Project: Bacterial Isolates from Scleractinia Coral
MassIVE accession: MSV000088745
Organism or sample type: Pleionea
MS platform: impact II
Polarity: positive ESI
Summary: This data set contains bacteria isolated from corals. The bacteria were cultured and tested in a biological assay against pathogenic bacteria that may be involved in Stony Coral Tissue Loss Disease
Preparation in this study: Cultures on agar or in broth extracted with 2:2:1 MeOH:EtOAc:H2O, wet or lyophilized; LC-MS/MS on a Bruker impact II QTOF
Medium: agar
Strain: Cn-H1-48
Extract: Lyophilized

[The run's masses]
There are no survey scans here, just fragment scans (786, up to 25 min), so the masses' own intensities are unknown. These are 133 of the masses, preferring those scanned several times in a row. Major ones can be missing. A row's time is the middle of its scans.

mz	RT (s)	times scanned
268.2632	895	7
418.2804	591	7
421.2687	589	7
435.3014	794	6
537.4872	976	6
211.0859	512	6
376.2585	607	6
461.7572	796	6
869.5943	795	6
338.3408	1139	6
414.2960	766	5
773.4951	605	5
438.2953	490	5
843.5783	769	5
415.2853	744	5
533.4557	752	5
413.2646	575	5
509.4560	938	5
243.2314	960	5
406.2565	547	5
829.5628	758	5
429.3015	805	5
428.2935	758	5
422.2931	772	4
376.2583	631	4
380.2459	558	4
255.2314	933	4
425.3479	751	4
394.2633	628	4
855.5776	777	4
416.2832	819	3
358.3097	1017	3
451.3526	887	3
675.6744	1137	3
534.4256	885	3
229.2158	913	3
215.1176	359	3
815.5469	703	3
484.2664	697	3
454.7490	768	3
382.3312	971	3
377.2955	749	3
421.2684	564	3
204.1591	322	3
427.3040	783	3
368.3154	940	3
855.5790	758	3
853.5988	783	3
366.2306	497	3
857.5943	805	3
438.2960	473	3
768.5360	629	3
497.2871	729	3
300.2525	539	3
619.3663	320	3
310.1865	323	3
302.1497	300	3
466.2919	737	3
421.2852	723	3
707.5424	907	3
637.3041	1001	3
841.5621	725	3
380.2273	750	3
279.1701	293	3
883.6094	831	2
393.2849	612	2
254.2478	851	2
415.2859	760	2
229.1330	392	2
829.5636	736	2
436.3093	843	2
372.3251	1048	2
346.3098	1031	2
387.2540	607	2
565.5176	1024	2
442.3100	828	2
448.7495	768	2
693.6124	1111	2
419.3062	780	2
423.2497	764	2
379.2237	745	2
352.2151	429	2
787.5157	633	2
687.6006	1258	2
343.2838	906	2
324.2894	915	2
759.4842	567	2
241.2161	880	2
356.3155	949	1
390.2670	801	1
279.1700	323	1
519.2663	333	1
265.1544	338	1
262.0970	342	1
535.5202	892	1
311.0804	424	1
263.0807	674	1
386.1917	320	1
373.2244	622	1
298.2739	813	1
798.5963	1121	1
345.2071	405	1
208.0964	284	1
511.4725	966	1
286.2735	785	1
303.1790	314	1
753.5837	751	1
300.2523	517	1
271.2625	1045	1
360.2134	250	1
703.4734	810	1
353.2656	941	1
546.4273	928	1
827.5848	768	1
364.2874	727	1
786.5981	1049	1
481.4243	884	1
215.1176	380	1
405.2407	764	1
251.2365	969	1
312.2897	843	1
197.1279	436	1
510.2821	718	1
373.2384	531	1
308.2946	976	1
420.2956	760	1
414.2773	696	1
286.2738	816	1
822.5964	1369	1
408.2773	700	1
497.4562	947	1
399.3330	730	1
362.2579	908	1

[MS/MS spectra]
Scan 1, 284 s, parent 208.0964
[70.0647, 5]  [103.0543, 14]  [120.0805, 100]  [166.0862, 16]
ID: [M+H]+ of C11H13NO3, probably N-acetylphenylalanine, CC(=O)NC(Cc1ccccc1)C(=O)O. Confidence 0.88. Class: Carboxylic acids and derivatives.
Peak formulas, by exact mass:
- m/z 70.0647 C4H8N+
- m/z 103.0543 C8H7+
- m/z 120.0805 C8H10N+ phenylalanine immonium
- m/z 166.0862 C9H12NO2+ loss of C2H2O
Candidates for C11H13NO3 [M+H]+, with the chance of each:
- N-acetylphenylalanine, CC(=O)NC(Cc1ccccc1)C(=O)O (88%)
- something else (12%)

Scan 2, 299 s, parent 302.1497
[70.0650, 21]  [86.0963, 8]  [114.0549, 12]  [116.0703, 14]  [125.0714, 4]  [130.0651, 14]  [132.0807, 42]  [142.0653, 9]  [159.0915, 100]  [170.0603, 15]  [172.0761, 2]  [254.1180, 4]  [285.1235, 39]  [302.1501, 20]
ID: [M+H]+ of C16H19N3O3; probably trp-pro, NC(Cc1c[nH]c2ccccc12)C(=O)N1CCCC1C(=O)O or a near isomer. Confidence 0.82.
Peak formulas, by exact mass:
- m/z 70.0650 C4H8N+
- m/z 86.0963 C5H12N+
- m/z 114.0549 C5H8NO2+
- m/z 116.0703 C5H10NO2+
- m/z 125.0714 C6H9N2O+
- m/z 130.0651 C9H8N+
- m/z 132.0807 C9H10N+
- m/z 142.0653 C10H8N+
- m/z 159.0915 C10H11N2+
- m/z 170.0603 C11H8NO+
- m/z 285.1235 C16H17N2O3+ loss of NH3
- m/z 302.1501 precursor

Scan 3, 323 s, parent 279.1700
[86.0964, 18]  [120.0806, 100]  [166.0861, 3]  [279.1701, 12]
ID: Tentatively H-Phe-Leu-OH, CC(C)CC(NC(=O)C(N)Cc1ccccc1)C(=O)O or a related isomer (C15H22N2O3, [M+H]+). Confidence 0.55. Class: Carboxylic acids and derivatives.
Peak formulas, by exact mass:
- m/z 86.0964 C5H12N+
- m/z 120.0806 C8H10N+
- m/z 279.1701 precursor

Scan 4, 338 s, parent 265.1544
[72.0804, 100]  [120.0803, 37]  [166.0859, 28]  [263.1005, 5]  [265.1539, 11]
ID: [M+H]+ of C14H20N2O3; probably Valylphenylalanine, CC(C)C(N)C(=O)NC(Cc1ccccc1)C(=O)O or a near isomer. Confidence 0.86. Class: Carboxylic acids and derivatives.
Peak formulas, by exact mass:
- m/z 72.0804 C4H10N+
- m/z 120.0803 C8H10N+
- m/z 166.0859 C9H12NO2+ loss of C5H9NO
- m/z 265.1539 precursor
Candidates for C14H20N2O3 [M+H]+, with the chance of each:
- Valylphenylalanine, CC(C)C(N)C(=O)NC(Cc1ccccc1)C(=O)O (38%)
- something else (62%)

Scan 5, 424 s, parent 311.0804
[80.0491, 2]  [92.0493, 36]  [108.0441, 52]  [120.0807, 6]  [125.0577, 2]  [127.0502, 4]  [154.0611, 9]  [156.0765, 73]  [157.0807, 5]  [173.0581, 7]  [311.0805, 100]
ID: Sulfadimethoxine, C12H14N4O4S, [M+H]+, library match (level 2). SMILES COc1cc(NS(=O)(=O)c2ccc(N)cc2)nc(OC)n1.
Peak formulas, by exact mass:
- m/z 80.0491 C5H6N+
- m/z 92.0493 C6H6N+ from *c1ccc(N)cc1
- m/z 108.0441 C6H6NO+
- m/z 127.0502 C5H7N2O2+
- m/z 154.0611 C6H8N3O2+ from *Nc1cc(OC)nc(OC)n1
- m/z 156.0765 C6H10N3O2+ from *Nc1cc(OC)nc(OC)n1
- m/z 173.0581 C9H7N3O+•
- m/z 311.0805 precursor

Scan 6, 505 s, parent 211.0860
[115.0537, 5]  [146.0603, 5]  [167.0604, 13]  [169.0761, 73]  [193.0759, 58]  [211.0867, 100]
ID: [M+H]+ of C13H10N2O, probably 1-acetyl beta carboline, CC(=O)c1nccc2c1[nH]c1ccccc12. Confidence 0.74.
Peak formulas, by exact mass:
- m/z 115.0537 C9H7+ loss of C4H4N2O
- m/z 146.0603 C9H8NO+ loss of C4H3N
- m/z 167.0604 C11H7N2+ loss of C2H4O
- m/z 169.0761 C11H9N2+ loss of C2H2O
- m/z 193.0759 C13H9N2+ loss of H2O
- m/z 211.0867 precursor
Candidates for C13H10N2O [M+H]+, with the chance of each:
- 1-acetyl beta carboline, CC(=O)c1nccc2c1[nH]c1ccccc12 (74%)
- 1-(3H-benzo[e]benzimidazol-2-yl)ethanone, CC(=O)c1nc2c(ccc3ccccc32)[nH]1 (5%)
- something else (21%)

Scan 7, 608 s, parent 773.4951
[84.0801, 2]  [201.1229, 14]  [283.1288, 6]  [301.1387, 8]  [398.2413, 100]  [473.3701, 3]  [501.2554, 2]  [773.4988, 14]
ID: [2M+Na]+ of C21H33N3O3; best candidate, uncertain: CC(C)(C)C(=O)Nc1cc(NC(=O)C(C)(C)C)cc(NC(=O)C(C)(C)C)c1. Confidence 0.59. Class: Benzene and substituted derivatives. Another ion of the same compound would help confirm this.
Peak formulas, by exact mass:
- m/z 201.1229 C9H17N2O3+
- m/z 773.4988 precursor

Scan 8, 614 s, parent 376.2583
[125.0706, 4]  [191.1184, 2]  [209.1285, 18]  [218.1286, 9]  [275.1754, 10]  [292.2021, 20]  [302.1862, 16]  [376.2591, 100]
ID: Elutes with scan 7, and together they fit one molecule, C21H33N3O3, as [2M+Na]+ there and [M+H]+ here. [M+H]+ of C21H33N3O3; best candidate, uncertain: CC(C)(C)C(=O)Nc1cc(NC(=O)C(C)(C)C)cc(NC(=O)C(C)(C)C)c1. Confidence 0.69.
Peak formulas, by exact mass:
- m/z 125.0706 C6H9N2O+
- m/z 191.1184 C11H15N2O+
- m/z 209.1285 C11H17N2O2+
- m/z 218.1286 C12H16N3O+
- m/z 275.1754 C16H23N2O2+
- m/z 292.2021 C16H26N3O2+ loss of C5H8O
- m/z 302.1862 C17H24N3O2+ loss of C4H10O
- m/z 376.2591 precursor
Candidates for C21H33N3O3 [M+H]+, with the chance of each:
- CC(C)(C)C(=O)Nc1cc(NC(=O)C(C)(C)C)cc(NC(=O)C(C)(C)C)c1 (69%)
- something else (31%)

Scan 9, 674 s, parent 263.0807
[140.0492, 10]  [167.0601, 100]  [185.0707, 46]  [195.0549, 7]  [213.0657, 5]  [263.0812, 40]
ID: [M+H]+ of C16H10N2O2; best candidate, uncertain: furan-2-yl(9H-pyrido[3,4-b]indol-1-yl)methanone, O=C(c1ccco1)c1nccc2c1[nH]c1ccccc12. Confidence 0.66.
Peak formulas, by exact mass:
- m/z 140.0492 C10H6N+
- m/z 167.0601 C11H7N2+ loss of C5H4O2
- m/z 195.0549 C12H7N2O+ loss of C4H4O
- m/z 213.0657 C12H9N2O2+ loss of C4H2
- m/z 263.0812 precursor
Candidates for C16H10N2O2 [M+H]+, with the chance of each:
- furan-2-yl(9H-pyrido[3,4-b]indol-1-yl)methanone, O=C(c1ccco1)c1nccc2c1[nH]c1ccccc12 (66%)
- furan-2-yl(pyrrolo[1,2-a]quinoxalin-4-yl)methanone, O=C(c1ccco1)c1nc2ccccc2n2cccc12 (3%)
- something else (31%)

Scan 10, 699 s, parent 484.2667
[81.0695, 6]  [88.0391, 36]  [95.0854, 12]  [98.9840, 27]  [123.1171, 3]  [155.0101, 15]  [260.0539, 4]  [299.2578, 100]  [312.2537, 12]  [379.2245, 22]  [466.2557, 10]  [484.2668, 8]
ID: A weak lead: LPS 15:0, C21H42NO9P, [M+H]+. Confidence 0.63.
Peak formulas, by exact mass:
- m/z 81.0695 C6H9+
- m/z 88.0391 C3H6NO2+
- m/z 95.0854 C7H11+
- m/z 98.9840 H4O4P+
- m/z 155.0101 C3H8O5P+
- m/z 299.2578 C18H35O3+
- m/z 312.2537 C18H34NO3+
- m/z 379.2245 C18H36O6P+
- m/z 466.2557 C21H41NO8P+ loss of H2O
- m/z 484.2668 precursor

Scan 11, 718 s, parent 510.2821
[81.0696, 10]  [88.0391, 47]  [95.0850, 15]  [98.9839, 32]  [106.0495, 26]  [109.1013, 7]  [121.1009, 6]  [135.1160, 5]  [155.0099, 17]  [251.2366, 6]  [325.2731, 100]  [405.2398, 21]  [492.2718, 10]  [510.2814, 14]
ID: A weak lead: LPS 17:1, C23H44NO9P, [M+H]+. Confidence 0.69.
Peak formulas, by exact mass:
- m/z 81.0696 C6H9+
- m/z 88.0391 C3H6NO2+
- m/z 95.0850 C7H11+
- m/z 98.9839 H4O4P+
- m/z 106.0495 C3H8NO3+
- m/z 109.1013 C8H13+
- m/z 121.1009 C9H13+
- m/z 135.1160 C10H15+
- m/z 155.0099 C3H8O5P+
- m/z 251.2366 C17H31O+
- m/z 325.2731 C20H37O3+
- m/z 405.2398 C20H38O6P+
- m/z 492.2718 C23H43NO8P+ loss of H2O
- m/z 510.2814 precursor

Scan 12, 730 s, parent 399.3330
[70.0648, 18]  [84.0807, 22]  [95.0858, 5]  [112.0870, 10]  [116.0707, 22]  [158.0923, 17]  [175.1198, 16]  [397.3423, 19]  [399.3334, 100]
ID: Tentatively CCCCCCCCCCCCCCCC(=O)NC(CCN=C(N)N)C(=O)O or a related isomer (C21H42N4O3, [M+H]+). Confidence 0.50. Class: Carboxylic acids and derivatives.
Peak formulas, by exact mass:
- m/z 70.0648 C4H8N+
- m/z 84.0807 C5H10N+
- m/z 95.0858 C7H11+
- m/z 112.0870 C5H10N3+
- m/z 116.0707 C5H10NO2+
- m/z 158.0923 C6H12N3O2+
- m/z 175.1198 C6H15N4O2+
- m/z 399.3334 precursor

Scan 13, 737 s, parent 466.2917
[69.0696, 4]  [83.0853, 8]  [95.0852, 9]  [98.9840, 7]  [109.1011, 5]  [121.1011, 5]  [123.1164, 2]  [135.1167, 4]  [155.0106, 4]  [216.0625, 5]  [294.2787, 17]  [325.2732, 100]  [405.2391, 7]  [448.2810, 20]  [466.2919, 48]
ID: Level 3: LPE 17:1 | C22H44NO7P | [M+H]+.
Peak formulas, by exact mass:
- m/z 83.0853 C6H11+
- m/z 95.0852 C7H11+
- m/z 98.9840 H4O4P+
- m/z 109.1011 C8H13+
- m/z 121.1011 C9H13+
- m/z 135.1167 C10H15+
- m/z 155.0106 C3H8O5P+
- m/z 216.0625 C5H15NO6P+
- m/z 294.2787 C19H36NO+
- m/z 325.2732 C20H37O3+
- m/z 405.2391 C20H38O6P+ loss of C2H7NO
- m/z 448.2810 C22H43NO6P+ loss of H2O
- m/z 466.2919 precursor

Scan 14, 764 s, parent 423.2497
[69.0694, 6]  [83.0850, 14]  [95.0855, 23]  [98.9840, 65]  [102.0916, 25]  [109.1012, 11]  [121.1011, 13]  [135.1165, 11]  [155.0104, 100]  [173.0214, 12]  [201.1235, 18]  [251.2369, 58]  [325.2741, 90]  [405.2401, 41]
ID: A weak lead: LPA 17:1, C20H39O7P, [M+H]+. Confidence 0.57.
Peak formulas, by exact mass:
- m/z 69.0694 C5H9+
- m/z 83.0850 C6H11+
- m/z 95.0855 C7H11+
- m/z 98.9840 H4O4P+
- m/z 109.1012 C8H13+
- m/z 121.1011 C9H13+
- m/z 135.1165 C10H15+
- m/z 155.0104 C3H8O5P+
- m/z 173.0214 C3H10O6P+
- m/z 251.2369 C17H31O+
- m/z 325.2741 C20H37O3+ loss of H3PO4
- m/z 405.2401 C20H38O6P+ loss of H2O

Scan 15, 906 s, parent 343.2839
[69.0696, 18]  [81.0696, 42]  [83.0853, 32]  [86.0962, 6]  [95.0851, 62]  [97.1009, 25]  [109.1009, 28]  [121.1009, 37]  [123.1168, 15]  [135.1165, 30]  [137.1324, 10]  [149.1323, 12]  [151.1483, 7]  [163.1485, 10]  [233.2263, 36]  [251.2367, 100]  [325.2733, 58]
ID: [M+H]+ of MG 17:1, C20H38O4. Confidence 0.96.
Peak formulas, by exact mass:
- m/z 69.0696 C5H9+
- m/z 81.0696 C6H9+
- m/z 83.0853 C6H11+
- m/z 95.0851 C7H11+
- m/z 97.1009 C7H13+
- m/z 109.1009 C8H13+
- m/z 121.1009 C9H13+
- m/z 123.1168 C9H15+
- m/z 135.1165 C10H15+
- m/z 137.1324 C10H17+
- m/z 149.1323 C11H17+
- m/z 151.1483 C11H19+
- m/z 163.1485 C12H19+
- m/z 233.2263 C17H29+
- m/z 251.2367 C17H31O+ loss of C3H8O3
- m/z 325.2733 C20H37O3+ loss of H2O

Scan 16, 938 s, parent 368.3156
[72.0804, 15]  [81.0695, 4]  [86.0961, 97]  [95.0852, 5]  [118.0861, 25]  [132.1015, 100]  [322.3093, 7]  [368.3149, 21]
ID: Level 3: C22H41NO3 | [M+H]+ | FA 16:1 amide of leucine or isomer.
Peak formulas, by exact mass:
- m/z 81.0695 C6H9+
- m/z 86.0961 C5H12N+
- m/z 95.0852 C7H11+
- m/z 132.1015 C6H14NO2+
- m/z 322.3093 C21H40NO+ loss of CH2O2
- m/z 368.3149 precursor

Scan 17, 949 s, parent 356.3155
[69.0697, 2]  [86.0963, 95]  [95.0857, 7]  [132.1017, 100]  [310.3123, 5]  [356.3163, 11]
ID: Tentatively 4-methyl-2-(pentadecanoylamino)pentanoic acid, CCCCCCCCCCCCCCC(=O)NC(CC(C)C)C(=O)O or a related isomer (C21H41NO3, [M+H]+). The candidate was generated in silico. Confidence 0.54.
Peak formulas, by exact mass:
- m/z 86.0963 C5H12N+
- m/z 95.0857 C7H11+
- m/z 132.1017 C6H14NO2+
- m/z 310.3123 C20H40NO+ loss of CH2O2
- m/z 356.3163 precursor

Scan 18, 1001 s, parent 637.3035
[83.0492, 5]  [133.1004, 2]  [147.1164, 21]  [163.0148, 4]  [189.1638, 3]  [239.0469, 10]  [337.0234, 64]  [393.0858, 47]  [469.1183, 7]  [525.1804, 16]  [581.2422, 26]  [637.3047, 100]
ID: [M+H]+ of C33H50O8P2; best candidate, uncertain: CC(C)(C)c1ccc(OP2(=O)OCC3(CO2)COP(=O)(Oc2ccc(C(C)(C)C)cc2C(C)(C)C)OC3)c(C(C)(C)C)c1. Confidence 0.64.
Peak formulas, by exact mass:
- m/z 83.0492 C5H7O+
- m/z 147.1164 C11H15+
- m/z 163.0148 C5H8O4P+
- m/z 189.1638 C14H21+
- m/z 239.0469 C11H12O4P+
- m/z 337.0234 C11H15O8P2+
- m/z 393.0858 C15H23O8P2+
- m/z 469.1183 C21H27O8P2+
- m/z 525.1804 C25H35O8P2+
- m/z 581.2422 C29H43O8P2+ loss of C4H8
- m/z 637.3047 precursor
Candidates for C33H50O8P2 [M+H]+, with the chance of each:
- CC(C)(C)c1ccc(OP2(=O)OCC3(CO2)COP(=O)(Oc2ccc(C(C)(C)C)cc2C(C)(C)C)OC3)c(C(C)(C)C)c1 (64%)
- something else (36%)

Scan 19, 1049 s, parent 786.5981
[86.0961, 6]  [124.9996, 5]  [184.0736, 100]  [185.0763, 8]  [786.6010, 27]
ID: PC 36:2, C44H84NO8P, [M+H]+; phosphatidylcholine by its class-specific fragments.
Peak formulas, by exact mass:
- m/z 86.0961 C5H12N+
- m/z 124.9996 C2H6O4P+
- m/z 184.0736 C5H15NO4P+
- m/z 786.6010 precursor

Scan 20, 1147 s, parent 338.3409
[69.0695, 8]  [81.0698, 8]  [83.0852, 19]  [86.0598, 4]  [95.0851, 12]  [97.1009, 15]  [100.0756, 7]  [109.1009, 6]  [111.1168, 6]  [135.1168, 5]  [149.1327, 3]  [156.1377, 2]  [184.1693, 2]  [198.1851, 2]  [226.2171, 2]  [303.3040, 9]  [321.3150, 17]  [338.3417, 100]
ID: Tentative: FA 22:1 amide (C22H43NO, [M+H]+).
Peak formulas, by exact mass:
- m/z 69.0695 C5H9+
- m/z 81.0698 C6H9+
- m/z 83.0852 C6H11+
- m/z 95.0851 C7H11+
- m/z 97.1009 C7H13+
- m/z 100.0756 C5H10NO+
- m/z 109.1009 C8H13+
- m/z 111.1168 C8H15+
- m/z 135.1168 C10H15+
- m/z 149.1327 C11H17+
- m/z 303.3040 C22H39+ loss of H2O + NH3
- m/z 321.3150 C22H41O+ loss of NH3
- m/z 338.3417 precursor

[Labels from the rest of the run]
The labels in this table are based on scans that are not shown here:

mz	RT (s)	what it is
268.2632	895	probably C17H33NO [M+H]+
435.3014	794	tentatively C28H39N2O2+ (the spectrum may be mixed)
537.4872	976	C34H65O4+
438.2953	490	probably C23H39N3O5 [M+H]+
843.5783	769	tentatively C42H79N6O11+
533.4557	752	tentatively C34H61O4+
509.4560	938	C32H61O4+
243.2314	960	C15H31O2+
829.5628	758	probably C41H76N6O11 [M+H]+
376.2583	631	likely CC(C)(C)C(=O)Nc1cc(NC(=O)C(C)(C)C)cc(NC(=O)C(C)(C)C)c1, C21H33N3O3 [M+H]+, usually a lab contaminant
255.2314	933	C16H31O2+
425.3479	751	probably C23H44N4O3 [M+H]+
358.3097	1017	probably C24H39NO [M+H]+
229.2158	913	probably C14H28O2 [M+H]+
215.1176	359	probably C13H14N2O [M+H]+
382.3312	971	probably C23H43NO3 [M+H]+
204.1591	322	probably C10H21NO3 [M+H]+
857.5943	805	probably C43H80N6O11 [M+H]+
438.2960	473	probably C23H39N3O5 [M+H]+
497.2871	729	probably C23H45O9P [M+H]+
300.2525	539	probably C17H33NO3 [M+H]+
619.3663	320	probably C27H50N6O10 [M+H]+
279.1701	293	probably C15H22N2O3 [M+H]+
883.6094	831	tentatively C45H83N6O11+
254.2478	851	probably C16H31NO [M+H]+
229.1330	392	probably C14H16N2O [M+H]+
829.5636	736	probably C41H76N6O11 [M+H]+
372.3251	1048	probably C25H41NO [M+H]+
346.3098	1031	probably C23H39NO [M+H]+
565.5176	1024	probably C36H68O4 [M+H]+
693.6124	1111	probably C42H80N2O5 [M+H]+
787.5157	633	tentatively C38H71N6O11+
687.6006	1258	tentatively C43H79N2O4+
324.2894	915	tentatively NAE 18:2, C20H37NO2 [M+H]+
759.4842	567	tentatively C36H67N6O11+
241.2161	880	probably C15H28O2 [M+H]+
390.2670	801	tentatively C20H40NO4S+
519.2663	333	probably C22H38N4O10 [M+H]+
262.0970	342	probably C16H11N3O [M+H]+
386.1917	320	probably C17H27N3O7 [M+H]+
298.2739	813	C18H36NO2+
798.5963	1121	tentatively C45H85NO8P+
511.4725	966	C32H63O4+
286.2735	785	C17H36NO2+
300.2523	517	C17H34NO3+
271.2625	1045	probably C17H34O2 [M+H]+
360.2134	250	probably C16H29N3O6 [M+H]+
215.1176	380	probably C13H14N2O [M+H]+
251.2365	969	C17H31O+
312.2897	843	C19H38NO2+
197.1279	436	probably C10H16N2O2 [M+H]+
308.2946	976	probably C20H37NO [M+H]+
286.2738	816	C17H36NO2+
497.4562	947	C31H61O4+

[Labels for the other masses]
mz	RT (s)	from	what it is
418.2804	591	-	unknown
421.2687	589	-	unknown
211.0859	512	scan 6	likely 1-acetyl beta carboline, C13H10N2O [M+H]+
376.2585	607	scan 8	tentatively CC(C)(C)C(=O)Nc1cc(NC(=O)C(C)(C)C)cc(NC(=O)C(C)(C)C)c1, C21H33N3O3 [M+H]+, usually a lab contaminant
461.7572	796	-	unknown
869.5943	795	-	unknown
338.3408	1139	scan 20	tentatively FA 22:1 amide or an isomer, C22H43NO [M+H]+, usually a lab contaminant
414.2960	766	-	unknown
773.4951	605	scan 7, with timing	probably [2M+Na]+ of the molecule that gives 376.2585 (C21H33N3O3), usually a lab contaminant
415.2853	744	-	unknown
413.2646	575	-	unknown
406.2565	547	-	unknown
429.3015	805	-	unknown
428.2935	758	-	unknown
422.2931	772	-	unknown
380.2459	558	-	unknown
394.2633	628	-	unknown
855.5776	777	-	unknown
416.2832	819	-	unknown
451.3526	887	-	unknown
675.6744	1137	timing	probably [2M+H]+ of the molecule that gives 338.3408 (tentatively FA 22:1 amide or an isomer), usually a lab contaminant
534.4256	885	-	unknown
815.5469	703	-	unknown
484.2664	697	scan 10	tentatively LPS 15:0, C21H42NO9P [M+H]+
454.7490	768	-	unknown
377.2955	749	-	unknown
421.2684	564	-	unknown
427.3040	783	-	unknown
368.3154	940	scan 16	tentatively FA 16:1 amide of leucine or an isomer, C22H41NO3 [M+H]+
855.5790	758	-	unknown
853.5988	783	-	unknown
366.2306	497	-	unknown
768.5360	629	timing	probably [2M+NH4]+ of the molecule that gives 376.2583 (C21H33N3O3), usually a lab contaminant
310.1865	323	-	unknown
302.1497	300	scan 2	likely trp-pro or an isomer, C16H19N3O3 [M+H]+
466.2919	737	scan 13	LPE 17:1, C22H44NO7P [M+H]+
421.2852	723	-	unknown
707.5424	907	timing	probably [2M+Na]+ of the molecule that gives 343.2838 (MG 17:1)
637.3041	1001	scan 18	tentatively CC(C)(C)c1ccc(OP2(=O)OCC3(CO2)COP(=O)(Oc2ccc(C(C)(C)C)cc2C(C)(C)C)OC3)c(C(C)(C)C)c1, C33H50O8P2 [M+H]+, usually a lab contaminant
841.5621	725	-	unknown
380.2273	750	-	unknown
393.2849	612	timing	probably [M+NH4]+ of the molecule that gives 376.2585 (C21H33N3O3), usually a lab contaminant
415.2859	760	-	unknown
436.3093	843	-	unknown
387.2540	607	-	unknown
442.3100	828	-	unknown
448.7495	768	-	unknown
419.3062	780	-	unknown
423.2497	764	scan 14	tentatively LPA 17:1, C20H39O7P [M+H]+
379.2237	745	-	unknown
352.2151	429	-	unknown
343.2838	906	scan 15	MG 17:1, C20H38O4 [M+H]+
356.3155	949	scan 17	tentatively 4-methyl-2-(pentadecanoylamino)pentanoic acid or an isomer, C21H41NO3 [M+H]+
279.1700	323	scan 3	tentatively H-Phe-Leu-OH or an isomer, C15H22N2O3 [M+H]+
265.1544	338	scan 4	likely Valylphenylalanine or an isomer, C14H20N2O3 [M+H]+
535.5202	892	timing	probably [2M+H]+ of the molecule that gives 268.2632 (C17H33NO)
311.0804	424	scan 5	putatively Sulfadimethoxine, C12H14N4O4S [M+H]+, often an added standard
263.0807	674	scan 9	tentatively furan-2-yl(9H-pyrido[3,4-b]indol-1-yl)methanone, C16H10N2O2 [M+H]+
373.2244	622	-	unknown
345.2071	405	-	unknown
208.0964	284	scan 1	likely N-acetylphenylalanine, C11H13NO3 [M+H]+
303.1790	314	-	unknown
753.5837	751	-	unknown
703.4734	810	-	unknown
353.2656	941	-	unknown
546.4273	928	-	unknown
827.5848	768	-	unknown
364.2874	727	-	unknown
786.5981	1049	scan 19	PC 36:2, C44H84NO8P [M+H]+
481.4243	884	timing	probably [2M+H]+ of the molecule that gives 241.2161 (C15H28O2)
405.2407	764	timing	probably [M+H-H2O]+ of the molecule that gives 423.2497 (tentatively LPA 17:1)
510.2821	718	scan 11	tentatively LPS 17:1, C23H44NO9P [M+H]+
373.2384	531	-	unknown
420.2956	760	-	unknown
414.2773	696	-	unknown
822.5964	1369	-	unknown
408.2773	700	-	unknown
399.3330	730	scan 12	tentatively CCCCCCCCCCCCCCCC(=O)NC(CCN=C(N)N)C(=O)O or an isomer, C21H42N4O3 [M+H]+
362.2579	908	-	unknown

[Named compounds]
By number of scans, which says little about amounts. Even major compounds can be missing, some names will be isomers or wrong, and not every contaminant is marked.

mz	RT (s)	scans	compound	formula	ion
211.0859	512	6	likely 1-acetyl beta carboline	C13H10N2O	[M+H]+
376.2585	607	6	tentatively CC(C)(C)C(=O)Nc1cc(NC(=O)C(C)(C)C)cc(NC(=O)C(C)(C)C)c1, usually a lab contaminant	C21H33N3O3	[M+H]+
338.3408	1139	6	tentatively FA 22:1 amide or an isomer, usually a lab contaminant	C22H43NO	[M+H]+
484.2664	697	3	tentatively LPS 15:0	C21H42NO9P	[M+H]+
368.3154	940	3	tentatively FA 16:1 amide of leucine or an isomer	C22H41NO3	[M+H]+
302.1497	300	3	likely trp-pro or an isomer	C16H19N3O3	[M+H]+
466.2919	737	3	LPE 17:1	C22H44NO7P	[M+H]+
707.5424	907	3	MG 17:1	C20H38O4	probably [2M+Na]+
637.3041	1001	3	tentatively CC(C)(C)c1ccc(OP2(=O)OCC3(CO2)COP(=O)(Oc2ccc(C(C)(C)C)cc2C(C)(C)C)OC3)c(C(C)(C)C)c1, usually a lab contaminant	C33H50O8P2	[M+H]+
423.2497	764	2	tentatively LPA 17:1	C20H39O7P	[M+H]+
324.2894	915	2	tentatively NAE 18:2	C20H37NO2	[M+H]+
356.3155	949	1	tentatively 4-methyl-2-(pentadecanoylamino)pentanoic acid or an isomer	C21H41NO3	[M+H]+
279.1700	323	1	tentatively H-Phe-Leu-OH or an isomer	C15H22N2O3	[M+H]+
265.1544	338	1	likely Valylphenylalanine or an isomer	C14H20N2O3	[M+H]+
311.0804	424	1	putatively Sulfadimethoxine, often an added standard	C12H14N4O4S	[M+H]+
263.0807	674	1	tentatively furan-2-yl(9H-pyrido[3,4-b]indol-1-yl)methanone	C16H10N2O2	[M+H]+
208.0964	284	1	likely N-acetylphenylalanine	C11H13NO3	[M+H]+
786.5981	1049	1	PC 36:2	C44H84NO8P	[M+H]+
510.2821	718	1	tentatively LPS 17:1	C23H44NO9P	[M+H]+
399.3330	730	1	tentatively CCCCCCCCCCCCCCCC(=O)NC(CCN=C(N)N)C(=O)O or an isomer	C21H42N4O3	[M+H]+